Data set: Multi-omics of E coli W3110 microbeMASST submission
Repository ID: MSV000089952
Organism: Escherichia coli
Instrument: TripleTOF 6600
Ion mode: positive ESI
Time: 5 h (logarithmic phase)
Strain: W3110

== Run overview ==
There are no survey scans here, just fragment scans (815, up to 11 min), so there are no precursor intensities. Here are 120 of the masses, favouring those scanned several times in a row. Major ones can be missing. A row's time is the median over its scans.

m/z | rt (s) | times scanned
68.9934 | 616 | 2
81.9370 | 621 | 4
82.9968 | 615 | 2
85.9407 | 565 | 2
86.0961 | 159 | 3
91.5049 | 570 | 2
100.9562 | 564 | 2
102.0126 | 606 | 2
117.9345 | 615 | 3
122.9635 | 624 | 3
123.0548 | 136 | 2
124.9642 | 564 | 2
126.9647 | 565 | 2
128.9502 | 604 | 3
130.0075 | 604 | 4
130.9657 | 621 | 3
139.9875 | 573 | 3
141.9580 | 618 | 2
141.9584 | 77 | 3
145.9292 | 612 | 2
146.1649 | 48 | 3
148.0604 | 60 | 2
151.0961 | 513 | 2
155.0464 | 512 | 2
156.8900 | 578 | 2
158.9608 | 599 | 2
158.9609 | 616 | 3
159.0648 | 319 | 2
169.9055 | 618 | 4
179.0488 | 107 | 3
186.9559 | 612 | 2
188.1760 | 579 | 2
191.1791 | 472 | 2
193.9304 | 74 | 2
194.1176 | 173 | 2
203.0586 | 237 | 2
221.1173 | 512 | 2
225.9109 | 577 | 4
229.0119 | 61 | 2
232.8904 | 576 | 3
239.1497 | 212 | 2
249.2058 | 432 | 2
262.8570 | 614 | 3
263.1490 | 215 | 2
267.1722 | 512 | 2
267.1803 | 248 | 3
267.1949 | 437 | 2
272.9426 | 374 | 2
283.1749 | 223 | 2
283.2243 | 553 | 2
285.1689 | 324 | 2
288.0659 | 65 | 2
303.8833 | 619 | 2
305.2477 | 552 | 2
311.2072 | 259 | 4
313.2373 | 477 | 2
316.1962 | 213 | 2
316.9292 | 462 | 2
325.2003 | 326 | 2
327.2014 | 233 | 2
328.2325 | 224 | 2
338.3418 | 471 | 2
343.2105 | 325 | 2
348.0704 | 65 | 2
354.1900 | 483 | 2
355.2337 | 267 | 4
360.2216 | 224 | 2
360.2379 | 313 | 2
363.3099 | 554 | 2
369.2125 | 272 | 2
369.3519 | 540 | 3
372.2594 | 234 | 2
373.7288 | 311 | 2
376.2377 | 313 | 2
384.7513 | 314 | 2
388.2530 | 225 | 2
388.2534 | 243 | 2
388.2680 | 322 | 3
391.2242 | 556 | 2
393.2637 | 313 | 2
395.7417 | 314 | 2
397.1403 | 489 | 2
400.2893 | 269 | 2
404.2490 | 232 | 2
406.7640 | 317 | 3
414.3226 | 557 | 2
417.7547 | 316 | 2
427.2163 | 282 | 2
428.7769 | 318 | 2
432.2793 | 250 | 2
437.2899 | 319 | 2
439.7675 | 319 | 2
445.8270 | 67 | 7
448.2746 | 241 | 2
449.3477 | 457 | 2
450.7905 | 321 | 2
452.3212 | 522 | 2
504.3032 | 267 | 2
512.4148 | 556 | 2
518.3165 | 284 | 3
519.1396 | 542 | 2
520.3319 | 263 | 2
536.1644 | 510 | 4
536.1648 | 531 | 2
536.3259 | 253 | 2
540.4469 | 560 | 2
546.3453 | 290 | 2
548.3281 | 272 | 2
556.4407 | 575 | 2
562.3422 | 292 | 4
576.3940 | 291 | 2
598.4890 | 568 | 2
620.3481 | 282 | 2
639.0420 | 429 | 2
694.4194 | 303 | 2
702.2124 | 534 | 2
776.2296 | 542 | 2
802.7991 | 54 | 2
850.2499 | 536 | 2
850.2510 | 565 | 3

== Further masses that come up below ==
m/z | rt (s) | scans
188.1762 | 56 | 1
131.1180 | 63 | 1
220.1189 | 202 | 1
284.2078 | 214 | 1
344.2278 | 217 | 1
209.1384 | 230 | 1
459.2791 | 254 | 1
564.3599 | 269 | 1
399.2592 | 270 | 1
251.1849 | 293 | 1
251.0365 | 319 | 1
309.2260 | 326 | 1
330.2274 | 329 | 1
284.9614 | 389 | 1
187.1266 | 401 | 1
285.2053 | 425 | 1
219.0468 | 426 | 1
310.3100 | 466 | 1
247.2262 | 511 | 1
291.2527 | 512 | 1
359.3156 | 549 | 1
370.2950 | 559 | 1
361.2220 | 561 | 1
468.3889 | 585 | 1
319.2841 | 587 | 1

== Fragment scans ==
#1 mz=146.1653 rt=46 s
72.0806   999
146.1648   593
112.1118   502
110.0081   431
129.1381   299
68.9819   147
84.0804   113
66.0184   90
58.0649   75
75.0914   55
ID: spermidine, C7H19N3, [M+H]+, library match (level 2). SMILES NCCCCNCCCN. Class: Organic nitrogen compounds / Organonitrogen compounds.
Annotated peaks:
  58.0649 C3H8N+ loss of C4H12N2
  72.0806 C4H10N+ (piece *CCCCN)
  75.0914 C3H11N2+ loss of C4H9N
  129.1381 C7H17N2+ loss of NH3
  146.1648 C7H20N3+ (precursor)

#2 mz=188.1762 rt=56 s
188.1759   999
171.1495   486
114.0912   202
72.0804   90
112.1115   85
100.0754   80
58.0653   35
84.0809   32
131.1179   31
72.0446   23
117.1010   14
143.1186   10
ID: Level 2: N8-Acetylspermidine | C9H21N3O | [M+H]+ | CC(O)=NCCCCNCCCN A positional isomer or stereoisomer could give the same spectrum. Belongs to Organic acids and derivatives > Carboximidic acids and derivatives.
Annotated peaks:
  58.0653 C3H8N+
  72.0446 C3H6NO+
  72.0804 C4H10N+
  84.0809 C5H10N+
  100.0754 C5H10NO+ (piece *CCCN=C(C)O)
  112.1115 C7H14N+ loss of C2H8N2O
  114.0912 C6H12NO+ (piece *CCCCN=C(C)O)
  131.1179 C6H15N2O+ (piece *NCCCCN=C(C)O)
  171.1495 C9H19N2O+ loss of NH3
  188.1759 C9H22N3O+ (precursor)

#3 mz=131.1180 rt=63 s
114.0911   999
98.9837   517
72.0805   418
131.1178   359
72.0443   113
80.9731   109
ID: [M+H]+ of C6H14N2O; best candidate, uncertain: N-acetylputrescine, CC(=O)NCCCCN. Estimated probability 0.67. Likely class: Carboximidic acids and derivatives.
Candidates for C6H14N2O [M+H]+, with the chance of each:
  N-acetylputrescine, CC(=O)NCCCCN, p=67%
  other, p=33%
Annotated peaks:
  72.0443 C3H6NO+ loss of C3H9N
  72.0805 C4H10N+ loss of C2H5NO
  114.0911 C6H12NO+ loss of NH3
  131.1178 C6H15N2O+ (precursor)

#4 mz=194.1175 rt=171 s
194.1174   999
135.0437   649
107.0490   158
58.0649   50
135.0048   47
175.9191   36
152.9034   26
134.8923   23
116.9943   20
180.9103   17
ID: [M]+ of C11H16NO2; best candidate, uncertain: (4-carboxyphenyl)methyl-trimethylazanium, C[N+](C)(C)Cc1ccc(C(=O)O)cc1. Estimated probability 0.55.
Candidates for C11H16NO2 [M]+, with the chance of each:
  (4-carboxyphenyl)methyl-trimethylazanium, C[N+](C)(C)Cc1ccc(C(=O)O)cc1, p=55%
  (3-carboxyphenyl)methyl-trimethylazanium, C[N+](C)(C)Cc1cccc(C(=O)O)c1, p=6%
  other, p=39%
Annotated peaks:
  58.0649 C3H8N+
  107.0490 C7H7O+ loss of C4H9NO
  135.0437 C8H7O2+ loss of C3H9N
  194.1174 C11H16NO2+ (precursor)

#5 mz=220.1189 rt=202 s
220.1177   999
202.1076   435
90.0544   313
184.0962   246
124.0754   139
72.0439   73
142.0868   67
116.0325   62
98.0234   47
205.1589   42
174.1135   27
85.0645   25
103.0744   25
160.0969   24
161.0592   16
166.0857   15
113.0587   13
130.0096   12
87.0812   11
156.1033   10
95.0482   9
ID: [M+H]+ of pantothenic acid (C9H17NO5); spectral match. CC(C)(CO)C(O)C(=O)NCCC(=O)O Stereochemistry is not determined. Belongs to Organic oxygen compounds / Organooxygen compounds.
Annotated peaks:
  72.0439 C3H6NO+
  85.0645 C5H9O+
  87.0812 C5H11O+
  90.0544 C3H8NO2+
  95.0482 C6H7O+
  98.0234 C4H4NO2+
  103.0744 C5H11O2+ (piece *C(O)C(C)(C)CO)
  113.0587 C6H9O2+
  124.0754 C7H10NO+
  142.0868 C7H12NO2+ loss of C2H6O3
  160.0969 C7H14NO3+ (piece *CNC(=O)C(O)C(C)(C)CO)
  184.0962 C9H14NO3+ loss of 2 H2O
  202.1076 C9H16NO4+ loss of H2O
  220.1177 C9H18NO5+ (precursor)

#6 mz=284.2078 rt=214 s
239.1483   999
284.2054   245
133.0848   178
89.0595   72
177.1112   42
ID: [M+NH4]+ of C12H26O6; best candidate, uncertain: 3,6,9,12,15-Pentaoxaheptadecan-1-ol, CCOCCOCCOCCOCCOCCO. Estimated probability 0.52. Likely class: Organooxygen compounds.
Candidates for C12H26O6 [M+NH4]+, with the chance of each:
  3,6,9,12,15-Pentaoxaheptadecan-1-ol, CCOCCOCCOCCOCCOCCO, p=52%
  other, p=48%
Annotated peaks:
  89.0595 C4H9O2+
  133.0848 C6H13O3+
  239.1483 C10H23O6+ loss of C2H7N
  284.2054 C12H30NO6+ (precursor)

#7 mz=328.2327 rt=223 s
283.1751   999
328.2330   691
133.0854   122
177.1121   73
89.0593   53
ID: [M+NH4]+ of C14H30O7; best candidate, uncertain: CCOCCOCCOCCOCCOCCOCCO. Estimated probability 0.61. Likely class: Organooxygen compounds.
Candidates for C14H30O7 [M+NH4]+, with the chance of each:
  CCOCCOCCOCCOCCOCCOCCO, p=61%
  other, p=39%
Annotated peaks:
  89.0593 C4H9O2+
  133.0854 C6H13O3+
  177.1121 C8H17O4+
  283.1751 C12H27O7+ loss of C2H7N
  328.2330 C14H34NO7+ (precursor)

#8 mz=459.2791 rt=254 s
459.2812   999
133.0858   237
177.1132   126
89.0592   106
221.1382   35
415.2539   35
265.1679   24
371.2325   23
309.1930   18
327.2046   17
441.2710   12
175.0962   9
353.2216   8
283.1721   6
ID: Level 2: decaethylene glycol | C20H42O11 | [M+H]+ | OCCOCCOCCOCCOCCOCCOCCOCCOCCOCCO. (Organic oxygen compounds > Organooxygen compounds).
Annotated peaks:
  89.0592 C4H9O2+ (piece *CCOCCO)
  133.0858 C6H13O3+ (piece *CCOCCOCCO)
  175.0962 C8H15O4+
  221.1382 C10H21O5+ (piece *CCOCCOCCOCCOCCO)
  283.1721 C12H27O7+ (piece *OCCOCCOCCOCCOCCOCCO)
  415.2539 C18H39O10+ loss of C2H4O
  441.2710 C20H41O10+ loss of H2O
  459.2812 C20H43O11+ (precursor)

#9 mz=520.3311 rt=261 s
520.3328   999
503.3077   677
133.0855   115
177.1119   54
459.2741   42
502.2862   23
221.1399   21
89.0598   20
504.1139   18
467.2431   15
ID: Likely undecaethylene glycol, OCCOCCOCCOCCOCCOCCOCCOCCOCCOCCOCCO (C22H46O12, [M+NH4]+). Estimated probability 0.83. Likely class: Organooxygen compounds.
Candidates for C22H46O12 [M+NH4]+, with the chance of each:
  undecaethylene glycol, OCCOCCOCCOCCOCCOCCOCCOCCOCCOCCOCCO, p=83%
  other, p=17%
Annotated peaks:
  133.0855 C6H13O3+ (piece *CCOCCOCCO)
  177.1119 C8H17O4+ (piece *CCOCCOCCOCCO)
  503.3077 C22H47O12+ loss of NH3
  520.3328 C22H50NO12+ (precursor)

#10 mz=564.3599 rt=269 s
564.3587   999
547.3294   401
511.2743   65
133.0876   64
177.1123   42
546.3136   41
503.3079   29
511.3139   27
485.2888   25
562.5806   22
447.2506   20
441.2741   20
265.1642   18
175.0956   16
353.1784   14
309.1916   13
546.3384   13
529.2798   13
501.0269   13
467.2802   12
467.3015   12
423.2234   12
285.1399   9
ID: Likely dodecaethylene glycol, OCCOCCOCCOCCOCCOCCOCCOCCOCCOCCOCCOCCO (C24H50O13, [M+NH4]+). A better scan would help confirm this. Estimated probability 0.72.
Candidates for C24H50O13 [M+NH4]+, with the chance of each:
  dodecaethylene glycol, OCCOCCOCCOCCOCCOCCOCCOCCOCCOCCOCCOCCO, p=72%
  other, p=28%
Annotated peaks:
  175.0956 C8H15O4+
  177.1123 C8H17O4+ (piece *CCOCCOCCOCCO)
  265.1642 C12H25O6+ (piece *CCOCCOCCOCCOCCOCCO)
  503.3079 C22H47O12+ (piece *OCCOCCOCCOCCOCCOCCOCCOCCOCCOCCOCCO)
  547.3294 C24H51O13+ loss of NH3
  564.3587 C24H54NO13+ (precursor)

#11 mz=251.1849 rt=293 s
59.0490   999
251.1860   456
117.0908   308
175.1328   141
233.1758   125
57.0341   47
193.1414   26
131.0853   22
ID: [M+H]+ of C12H26O5; best candidate, uncertain: Tetrapropylene glycol, CC(O)COC(C)COC(C)COC(C)CO. Estimated probability 0.52. Likely class: Organooxygen compounds.
Candidates for C12H26O5 [M+H]+, with the chance of each:
  Tetrapropylene glycol, CC(O)COC(C)COC(C)COC(C)CO, p=52%
  CC(O)COCC(C)OC(C)COCC(C)O, p=7%
  1-[2-[2-(2-hydroxypropoxy)propoxy]propoxy]propan-2-ol, CC(O)COCC(C)OCC(C)OCC(C)O, p=6%
  3-[3-[3-(3-hydroxypropoxy)propoxy]propoxy]propan-1-ol, OCCCOCCCOCCCOCCCO, p=4%
  other, p=31%
Annotated peaks:
  57.0341 C3H5O+
  59.0490 C3H7O+
  117.0908 C6H13O2+
  175.1328 C9H19O3+ loss of C3H8O2
  251.1860 C12H27O5+ (precursor)

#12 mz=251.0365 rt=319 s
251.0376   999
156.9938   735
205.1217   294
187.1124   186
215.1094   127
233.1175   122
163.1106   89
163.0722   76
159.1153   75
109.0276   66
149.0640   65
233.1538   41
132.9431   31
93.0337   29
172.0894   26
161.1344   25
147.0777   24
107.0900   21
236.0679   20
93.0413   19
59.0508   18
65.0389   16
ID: [M+H]+ of C12H10O4S; best candidate, uncertain: Bisphenol S, O=S(=O)(c1ccc(O)cc1)c1ccc(O)cc1.

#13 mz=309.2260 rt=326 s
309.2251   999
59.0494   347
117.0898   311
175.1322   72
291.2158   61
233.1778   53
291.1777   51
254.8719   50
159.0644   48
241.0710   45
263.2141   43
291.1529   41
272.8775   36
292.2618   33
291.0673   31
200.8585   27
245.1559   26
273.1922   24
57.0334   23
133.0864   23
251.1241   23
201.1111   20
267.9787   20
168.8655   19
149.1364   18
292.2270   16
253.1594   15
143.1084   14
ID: [M+H]+ of C15H32O6; a weak lead is PPG (5), CC(O)COC(C)COC(C)COC(C)COC(C)CO or something close to it. Estimated probability 0.60. Likely class: Organooxygen compounds.
Candidates for C15H32O6 [M+H]+, with the chance of each:
  PPG (5), CC(O)COC(C)COC(C)COC(C)COC(C)CO, p=43%
  CC(O)COC(C)COCC(C)OCC(C)OCC(C)O, p=9%
  CC(O)COCC(C)OC(C)COCC(C)OC(C)CO, p=3%
  other, p=45%
Annotated peaks:
  57.0334 C3H5O+
  59.0494 C3H7O+
  117.0898 C6H13O2+
  133.0864 C6H13O3+
  159.0644 C7H11O4+
  175.1322 C9H19O3+
  291.2158 C15H31O5+ loss of H2O
  309.2251 C15H33O6+ (precursor)

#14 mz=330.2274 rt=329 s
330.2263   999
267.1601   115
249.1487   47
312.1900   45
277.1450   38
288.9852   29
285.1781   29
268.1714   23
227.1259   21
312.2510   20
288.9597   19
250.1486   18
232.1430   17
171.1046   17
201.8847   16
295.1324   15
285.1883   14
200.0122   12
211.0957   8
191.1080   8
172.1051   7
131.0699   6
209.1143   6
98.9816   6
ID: [M+NH4]+ of C17H28O5; a weak lead is Arteether, CCOC1OC2OC3(C)CCC4C(C)CCC(C1C)C24OO3 or something close to it.

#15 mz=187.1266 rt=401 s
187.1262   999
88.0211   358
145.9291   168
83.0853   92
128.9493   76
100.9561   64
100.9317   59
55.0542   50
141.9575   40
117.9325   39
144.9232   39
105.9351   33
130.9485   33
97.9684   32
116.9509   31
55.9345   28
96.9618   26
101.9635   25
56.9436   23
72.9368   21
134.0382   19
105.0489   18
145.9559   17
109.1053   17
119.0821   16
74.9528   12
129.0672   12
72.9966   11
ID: [M+H]+ of C9H18N2S; best candidate, uncertain: 3-cyclohexyl-1,1-dimethylthiourea, CN(C)C(=S)NC1CCCCC1. The call may need more than this one scan. Estimated probability 0.51.
Candidates for C9H18N2S [M+H]+, with the chance of each:
  3-cyclohexyl-1,1-dimethylthiourea, CN(C)C(=S)NC1CCCCC1, p=51%
  other, p=49%
Annotated peaks:
  55.0542 C4H7+
  83.0853 C6H11+
  88.0211 C3H6NS+ loss of C6H13N
  105.0489 C3H9N2S+ loss of C6H10
  187.1262 C9H19N2S+ (precursor)

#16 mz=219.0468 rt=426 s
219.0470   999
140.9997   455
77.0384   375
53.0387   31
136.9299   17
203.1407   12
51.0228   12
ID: C12H10O2S, seen as [M+H]+; assigned to Diphenylsulfone, O=S(=O)(c1ccccc1)c1ccccc1. Estimated probability 0.90. Likely class: Benzene and substituted derivatives.
Candidates for C12H10O2S [M+H]+, with the chance of each:
  Diphenylsulfone, O=S(=O)(c1ccccc1)c1ccccc1, p=90%
  other, p=10%
Annotated peaks:
  53.0387 C4H5+
  77.0384 C6H5+ phenyl
  140.9997 C6H5O2S+ (piece *S(=O)(=O)c1ccccc1)
  219.0470 C12H11O2S+ (precursor)

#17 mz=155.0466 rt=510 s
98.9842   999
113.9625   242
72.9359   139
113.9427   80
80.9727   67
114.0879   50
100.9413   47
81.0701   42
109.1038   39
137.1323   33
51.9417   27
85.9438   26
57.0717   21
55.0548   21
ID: Likely Diethyl hydrogen phosphate, CCOP(=O)(O)OCC (C4H11O4P, [M+H]+). Estimated probability 0.87. Likely class: Organic phosphoric acids and derivatives.
Candidates for C4H11O4P [M+H]+, with the chance of each:
  Diethyl hydrogen phosphate, CCOP(=O)(O)OCC, p=87%
  other, p=13%
Annotated peaks:
  80.9727 H2O3P+ loss of C4H10O
  98.9842 H4O4P+ loss of C4H8

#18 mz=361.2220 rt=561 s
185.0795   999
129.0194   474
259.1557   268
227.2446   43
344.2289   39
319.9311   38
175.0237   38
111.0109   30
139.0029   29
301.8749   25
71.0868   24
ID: [M+H]+, C18H32O7, CCCCOC(=O)CC(O)(CC(=O)OCCCC)C(=O)OCCCC, Tributyl citrate [level 2]. Compound class: Organic acids and derivatives / Carboxylic acids and derivatives.
Annotated peaks:
  185.0795 C9H13O4+

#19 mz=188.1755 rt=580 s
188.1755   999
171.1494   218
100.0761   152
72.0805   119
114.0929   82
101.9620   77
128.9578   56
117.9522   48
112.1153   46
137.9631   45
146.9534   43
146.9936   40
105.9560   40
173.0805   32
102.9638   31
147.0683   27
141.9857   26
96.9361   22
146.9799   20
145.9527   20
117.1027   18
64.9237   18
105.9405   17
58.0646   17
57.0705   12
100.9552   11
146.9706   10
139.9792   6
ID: [M+H]+ of C9H21N3O; best candidate, uncertain: N1-Acetylspermidine, CC(=O)NCCCNCCCCN.

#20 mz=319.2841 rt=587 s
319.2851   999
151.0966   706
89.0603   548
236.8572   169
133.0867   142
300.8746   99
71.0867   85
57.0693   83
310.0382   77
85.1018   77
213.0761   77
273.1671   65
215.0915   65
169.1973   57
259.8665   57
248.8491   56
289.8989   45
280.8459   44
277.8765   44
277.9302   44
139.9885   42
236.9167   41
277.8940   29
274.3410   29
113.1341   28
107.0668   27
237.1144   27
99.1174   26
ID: [M+H]+ of C18H38O4; a weak lead is Triethylene Glycol Monododecyl Ether, CCCCCCCCCCCCOCCOCCOCCO or something close to it. Estimated probability 0.66. Likely class: Organooxygen compounds. A better scan would help confirm this.
Annotated peaks:
  57.0693 C4H9+
  85.1018 C6H13+
  151.0966 C6H15O4+
  319.2851 C18H39O4+ (precursor)

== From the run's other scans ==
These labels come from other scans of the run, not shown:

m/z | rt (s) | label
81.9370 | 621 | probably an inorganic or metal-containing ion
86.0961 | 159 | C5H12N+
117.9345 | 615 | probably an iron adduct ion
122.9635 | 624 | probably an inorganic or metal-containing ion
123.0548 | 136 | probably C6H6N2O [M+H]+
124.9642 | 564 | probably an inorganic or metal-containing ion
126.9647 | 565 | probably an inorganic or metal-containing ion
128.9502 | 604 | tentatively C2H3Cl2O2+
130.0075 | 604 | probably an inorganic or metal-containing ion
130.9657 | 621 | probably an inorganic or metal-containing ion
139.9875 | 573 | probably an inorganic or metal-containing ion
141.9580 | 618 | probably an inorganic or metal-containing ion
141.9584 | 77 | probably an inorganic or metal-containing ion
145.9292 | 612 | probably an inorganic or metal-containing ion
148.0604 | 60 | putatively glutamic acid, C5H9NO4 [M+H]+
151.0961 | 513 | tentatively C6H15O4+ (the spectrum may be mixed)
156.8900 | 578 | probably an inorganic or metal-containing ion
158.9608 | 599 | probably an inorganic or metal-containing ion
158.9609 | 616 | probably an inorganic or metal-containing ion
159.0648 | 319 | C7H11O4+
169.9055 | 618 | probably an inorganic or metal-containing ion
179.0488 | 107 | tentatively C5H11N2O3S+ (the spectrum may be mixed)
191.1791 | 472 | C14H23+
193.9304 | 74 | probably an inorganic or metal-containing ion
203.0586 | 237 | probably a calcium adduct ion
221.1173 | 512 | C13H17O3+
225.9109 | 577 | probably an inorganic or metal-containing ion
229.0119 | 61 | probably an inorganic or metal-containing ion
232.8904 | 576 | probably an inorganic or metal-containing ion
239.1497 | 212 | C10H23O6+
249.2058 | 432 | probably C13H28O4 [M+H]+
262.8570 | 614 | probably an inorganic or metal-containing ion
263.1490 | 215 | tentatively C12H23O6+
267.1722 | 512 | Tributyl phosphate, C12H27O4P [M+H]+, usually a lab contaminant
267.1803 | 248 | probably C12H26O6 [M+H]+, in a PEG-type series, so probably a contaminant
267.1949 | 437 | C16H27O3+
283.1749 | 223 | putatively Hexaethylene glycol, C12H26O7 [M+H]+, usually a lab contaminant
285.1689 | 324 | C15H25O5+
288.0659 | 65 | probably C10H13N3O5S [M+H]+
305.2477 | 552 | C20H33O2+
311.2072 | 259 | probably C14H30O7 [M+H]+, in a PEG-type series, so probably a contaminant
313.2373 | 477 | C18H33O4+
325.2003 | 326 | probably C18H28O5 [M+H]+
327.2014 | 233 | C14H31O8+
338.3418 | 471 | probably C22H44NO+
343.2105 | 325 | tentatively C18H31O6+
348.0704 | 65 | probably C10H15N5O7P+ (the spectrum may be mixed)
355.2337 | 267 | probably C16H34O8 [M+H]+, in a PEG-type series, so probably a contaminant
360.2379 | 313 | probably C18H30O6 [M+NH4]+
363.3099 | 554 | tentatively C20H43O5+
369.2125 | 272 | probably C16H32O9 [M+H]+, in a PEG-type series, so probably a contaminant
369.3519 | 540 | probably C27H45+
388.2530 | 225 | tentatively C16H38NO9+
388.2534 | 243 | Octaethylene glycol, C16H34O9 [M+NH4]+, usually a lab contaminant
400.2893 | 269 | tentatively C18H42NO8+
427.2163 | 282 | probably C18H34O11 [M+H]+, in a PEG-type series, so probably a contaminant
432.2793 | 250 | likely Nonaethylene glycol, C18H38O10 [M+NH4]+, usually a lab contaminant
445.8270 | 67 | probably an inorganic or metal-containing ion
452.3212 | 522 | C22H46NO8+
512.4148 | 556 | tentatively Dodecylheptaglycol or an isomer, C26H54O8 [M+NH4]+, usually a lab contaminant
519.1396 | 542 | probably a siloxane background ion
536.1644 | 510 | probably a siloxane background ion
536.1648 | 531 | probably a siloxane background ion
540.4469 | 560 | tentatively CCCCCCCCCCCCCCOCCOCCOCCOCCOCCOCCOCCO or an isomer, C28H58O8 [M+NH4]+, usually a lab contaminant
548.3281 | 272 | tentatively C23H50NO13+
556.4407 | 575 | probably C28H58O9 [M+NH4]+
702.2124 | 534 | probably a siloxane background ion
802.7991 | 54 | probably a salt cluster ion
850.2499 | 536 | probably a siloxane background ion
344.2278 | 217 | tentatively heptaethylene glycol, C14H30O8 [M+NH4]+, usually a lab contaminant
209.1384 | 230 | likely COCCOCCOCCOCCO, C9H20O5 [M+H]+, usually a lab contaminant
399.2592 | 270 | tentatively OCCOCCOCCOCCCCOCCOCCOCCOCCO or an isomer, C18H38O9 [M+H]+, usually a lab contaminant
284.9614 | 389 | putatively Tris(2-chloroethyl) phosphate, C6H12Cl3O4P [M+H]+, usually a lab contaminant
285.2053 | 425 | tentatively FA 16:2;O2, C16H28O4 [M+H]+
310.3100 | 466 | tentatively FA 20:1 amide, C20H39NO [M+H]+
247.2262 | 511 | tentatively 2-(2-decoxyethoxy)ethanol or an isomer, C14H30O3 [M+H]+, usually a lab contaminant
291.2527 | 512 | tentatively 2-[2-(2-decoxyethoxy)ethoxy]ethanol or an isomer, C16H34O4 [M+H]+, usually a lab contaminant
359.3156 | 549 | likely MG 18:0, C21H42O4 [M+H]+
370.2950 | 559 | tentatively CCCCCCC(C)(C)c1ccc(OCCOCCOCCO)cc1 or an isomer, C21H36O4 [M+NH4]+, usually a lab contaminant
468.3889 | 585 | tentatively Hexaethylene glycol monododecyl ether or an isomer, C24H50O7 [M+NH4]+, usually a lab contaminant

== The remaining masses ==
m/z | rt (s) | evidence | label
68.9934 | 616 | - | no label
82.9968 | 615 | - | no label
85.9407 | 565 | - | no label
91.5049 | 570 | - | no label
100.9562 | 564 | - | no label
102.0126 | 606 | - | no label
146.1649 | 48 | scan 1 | putatively spermidine, C7H19N3 [M+H]+
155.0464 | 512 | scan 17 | likely Diethyl hydrogen phosphate, C4H11O4P [M+H]+, usually a lab contaminant
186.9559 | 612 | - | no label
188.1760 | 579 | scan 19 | tentatively N1-Acetylspermidine, C9H21N3O [M+H]+
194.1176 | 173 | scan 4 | tentatively (4-carboxyphenyl)methyl-trimethylazanium, C11H16NO2 [M]+, usually a lab contaminant
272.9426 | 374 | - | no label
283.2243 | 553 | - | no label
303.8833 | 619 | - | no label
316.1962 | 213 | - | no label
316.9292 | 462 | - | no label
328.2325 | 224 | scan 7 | tentatively CCOCCOCCOCCOCCOCCOCCO, C14H30O7 [M+NH4]+, usually a lab contaminant
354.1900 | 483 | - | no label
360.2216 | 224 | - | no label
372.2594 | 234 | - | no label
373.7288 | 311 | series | probably a PEG-type polymer or detergent, in a series 44.026 Da apart in neutral mass
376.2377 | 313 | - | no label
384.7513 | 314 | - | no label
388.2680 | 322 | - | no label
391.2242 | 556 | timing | probably [M+K]+ of the molecule that gives 370.2950 (tentatively CCCCCCC(C)(C)c1ccc(OCCOCCOCCO)cc1 or an isomer), usually a lab contaminant
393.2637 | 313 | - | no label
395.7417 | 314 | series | probably a PEG-type polymer or detergent, in a series 44.026 Da apart in neutral mass
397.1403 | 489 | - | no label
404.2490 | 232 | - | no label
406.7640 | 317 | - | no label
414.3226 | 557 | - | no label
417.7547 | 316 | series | probably a PEG-type polymer or detergent, in a series 44.026 Da apart in neutral mass
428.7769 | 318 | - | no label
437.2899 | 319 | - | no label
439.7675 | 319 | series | probably a PEG-type polymer or detergent, in a series 44.026 Da apart in neutral mass
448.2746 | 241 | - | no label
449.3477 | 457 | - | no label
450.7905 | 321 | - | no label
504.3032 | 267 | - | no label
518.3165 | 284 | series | probably a PEG-type polymer or detergent, in a series 44.026 Da apart in neutral mass
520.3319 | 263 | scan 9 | likely undecaethylene glycol, C22H46O12 [M+NH4]+, usually a lab contaminant
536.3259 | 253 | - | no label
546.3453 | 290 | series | probably a PEG-type polymer or detergent, in a series 44.026 Da apart in neutral mass
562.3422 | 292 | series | probably a PEG-type polymer or detergent, in a series 44.026 Da apart in neutral mass
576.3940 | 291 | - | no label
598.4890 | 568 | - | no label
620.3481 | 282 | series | probably a PEG-type polymer or detergent, in a series 44.026 Da apart in neutral mass
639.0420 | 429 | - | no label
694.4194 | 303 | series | probably a PEG-type polymer or detergent, in a series 44.026 Da apart in neutral mass
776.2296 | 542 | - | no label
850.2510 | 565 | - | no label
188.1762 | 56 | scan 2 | putatively N8-Acetylspermidine, C9H21N3O [M+H]+
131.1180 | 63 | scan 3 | tentatively N-acetylputrescine, C6H14N2O [M+H]+
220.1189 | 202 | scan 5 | putatively pantothenic acid, C9H17NO5 [M+H]+
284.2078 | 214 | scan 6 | tentatively 3,6,9,12,15-Pentaoxaheptadecan-1-ol, C12H26O6 [M+NH4]+, usually a lab contaminant
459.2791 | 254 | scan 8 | putatively decaethylene glycol, C20H42O11 [M+H]+, usually a lab contaminant
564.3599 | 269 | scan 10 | likely dodecaethylene glycol, C24H50O13 [M+NH4]+, usually a lab contaminant
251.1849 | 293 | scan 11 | tentatively Tetrapropylene glycol, C12H26O5 [M+H]+, usually a lab contaminant
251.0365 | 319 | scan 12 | tentatively Bisphenol S, C12H10O4S [M+H]+, usually a lab contaminant
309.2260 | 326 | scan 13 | tentatively PPG (5) or an isomer, C15H32O6 [M+H]+, usually a lab contaminant
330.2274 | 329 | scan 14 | tentatively Arteether or an isomer, C17H28O5 [M+NH4]+
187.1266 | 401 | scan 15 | tentatively 3-cyclohexyl-1,1-dimethylthiourea, C9H18N2S [M+H]+
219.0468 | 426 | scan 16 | Diphenylsulfone, C12H10O2S [M+H]+, usually a lab contaminant
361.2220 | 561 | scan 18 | putatively Tributyl citrate, C18H32O7 [M+H]+, usually a lab contaminant
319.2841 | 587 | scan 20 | tentatively Triethylene Glycol Monododecyl Ether or an isomer, C18H38O4 [M+H]+, usually a lab contaminant

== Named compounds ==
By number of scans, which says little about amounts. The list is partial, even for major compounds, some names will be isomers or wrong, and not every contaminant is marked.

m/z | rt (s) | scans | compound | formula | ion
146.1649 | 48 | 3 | putatively spermidine | C7H19N3 | [M+H]+
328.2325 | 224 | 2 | tentatively CCOCCOCCOCCOCCOCCOCCO, usually a lab contaminant | C14H30O7 | [M+NH4]+
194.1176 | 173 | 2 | tentatively (4-carboxyphenyl)methyl-trimethylazanium, usually a lab contaminant | C11H16NO2 | [M]+
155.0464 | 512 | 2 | likely Diethyl hydrogen phosphate, usually a lab contaminant | C4H11O4P | [M+H]+
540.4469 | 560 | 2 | tentatively CCCCCCCCCCCCCCOCCOCCOCCOCCOCCOCCOCCO or an isomer, usually a lab contaminant | C28H58O8 | [M+NH4]+
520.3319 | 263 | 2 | likely undecaethylene glycol, usually a lab contaminant | C22H46O12 | [M+NH4]+
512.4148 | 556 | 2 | tentatively Dodecylheptaglycol or an isomer, usually a lab contaminant | C26H54O8 | [M+NH4]+
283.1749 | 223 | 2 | putatively Hexaethylene glycol, usually a lab contaminant | C12H26O7 | [M+H]+
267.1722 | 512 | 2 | Tributyl phosphate, usually a lab contaminant | C12H27O4P | [M+H]+
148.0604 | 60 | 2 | putatively glutamic acid | C5H9NO4 | [M+H]+
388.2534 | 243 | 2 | Octaethylene glycol, usually a lab contaminant | C16H34O9 | [M+NH4]+
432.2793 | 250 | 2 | likely Nonaethylene glycol, usually a lab contaminant | C18H38O10 | [M+NH4]+
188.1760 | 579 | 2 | tentatively N1-Acetylspermidine | C9H21N3O | [M+H]+
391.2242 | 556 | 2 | tentatively CCCCCCC(C)(C)c1ccc(OCCOCCOCCO)cc1 or an isomer, usually a lab contaminant | C21H36O4 | probably [M+K]+
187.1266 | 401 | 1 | tentatively 3-cyclohexyl-1,1-dimethylthiourea | C9H18N2S | [M+H]+
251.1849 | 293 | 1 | tentatively Tetrapropylene glycol, usually a lab contaminant | C12H26O5 | [M+H]+
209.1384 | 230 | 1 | likely COCCOCCOCCOCCO, usually a lab contaminant | C9H20O5 | [M+H]+
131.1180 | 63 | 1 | tentatively N-acetylputrescine | C6H14N2O | [M+H]+
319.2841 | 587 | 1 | tentatively Triethylene Glycol Monododecyl Ether or an isomer, usually a lab contaminant | C18H38O4 | [M+H]+
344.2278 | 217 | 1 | tentatively heptaethylene glycol, usually a lab contaminant | C14H30O8 | [M+NH4]+
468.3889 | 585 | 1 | tentatively Hexaethylene glycol monododecyl ether or an isomer, usually a lab contaminant | C24H50O7 | [M+NH4]+
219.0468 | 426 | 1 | Diphenylsulfone, usually a lab contaminant | C12H10O2S | [M+H]+
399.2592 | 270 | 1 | tentatively OCCOCCOCCOCCCCOCCOCCOCCOCCO or an isomer, usually a lab contaminant | C18H38O9 | [M+H]+
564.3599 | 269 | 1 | likely dodecaethylene glycol, usually a lab contaminant | C24H50O13 | [M+NH4]+
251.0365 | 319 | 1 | tentatively Bisphenol S, usually a lab contaminant | C12H10O4S | [M+H]+
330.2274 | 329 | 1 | tentatively Arteether or an isomer | C17H28O5 | [M+NH4]+
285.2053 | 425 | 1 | tentatively FA 16:2;O2 | C16H28O4 | [M+H]+
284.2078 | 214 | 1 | tentatively 3,6,9,12,15-Pentaoxaheptadecan-1-ol, usually a lab contaminant | C12H26O6 | [M+NH4]+
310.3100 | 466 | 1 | tentatively FA 20:1 amide | C20H39NO | [M+H]+
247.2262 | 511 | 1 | tentatively 2-(2-decoxyethoxy)ethanol or an isomer, usually a lab contaminant | C14H30O3 | [M+H]+
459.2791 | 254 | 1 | putatively decaethylene glycol, usually a lab contaminant | C20H42O11 | [M+H]+
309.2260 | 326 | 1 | tentatively PPG (5) or an isomer, usually a lab contaminant | C15H32O6 | [M+H]+
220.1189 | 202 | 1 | putatively pantothenic acid | C9H17NO5 | [M+H]+
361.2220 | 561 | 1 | putatively Tributyl citrate, usually a lab contaminant | C18H32O7 | [M+H]+
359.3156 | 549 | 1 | likely MG 18:0 | C21H42O4 | [M+H]+
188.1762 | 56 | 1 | putatively N8-Acetylspermidine | C9H21N3O | [M+H]+
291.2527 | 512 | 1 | tentatively 2-[2-(2-decoxyethoxy)ethoxy]ethanol or an isomer, usually a lab contaminant | C16H34O4 | [M+H]+
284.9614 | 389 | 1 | putatively Tris(2-chloroethyl) phosphate, usually a lab contaminant | C6H12Cl3O4P | [M+H]+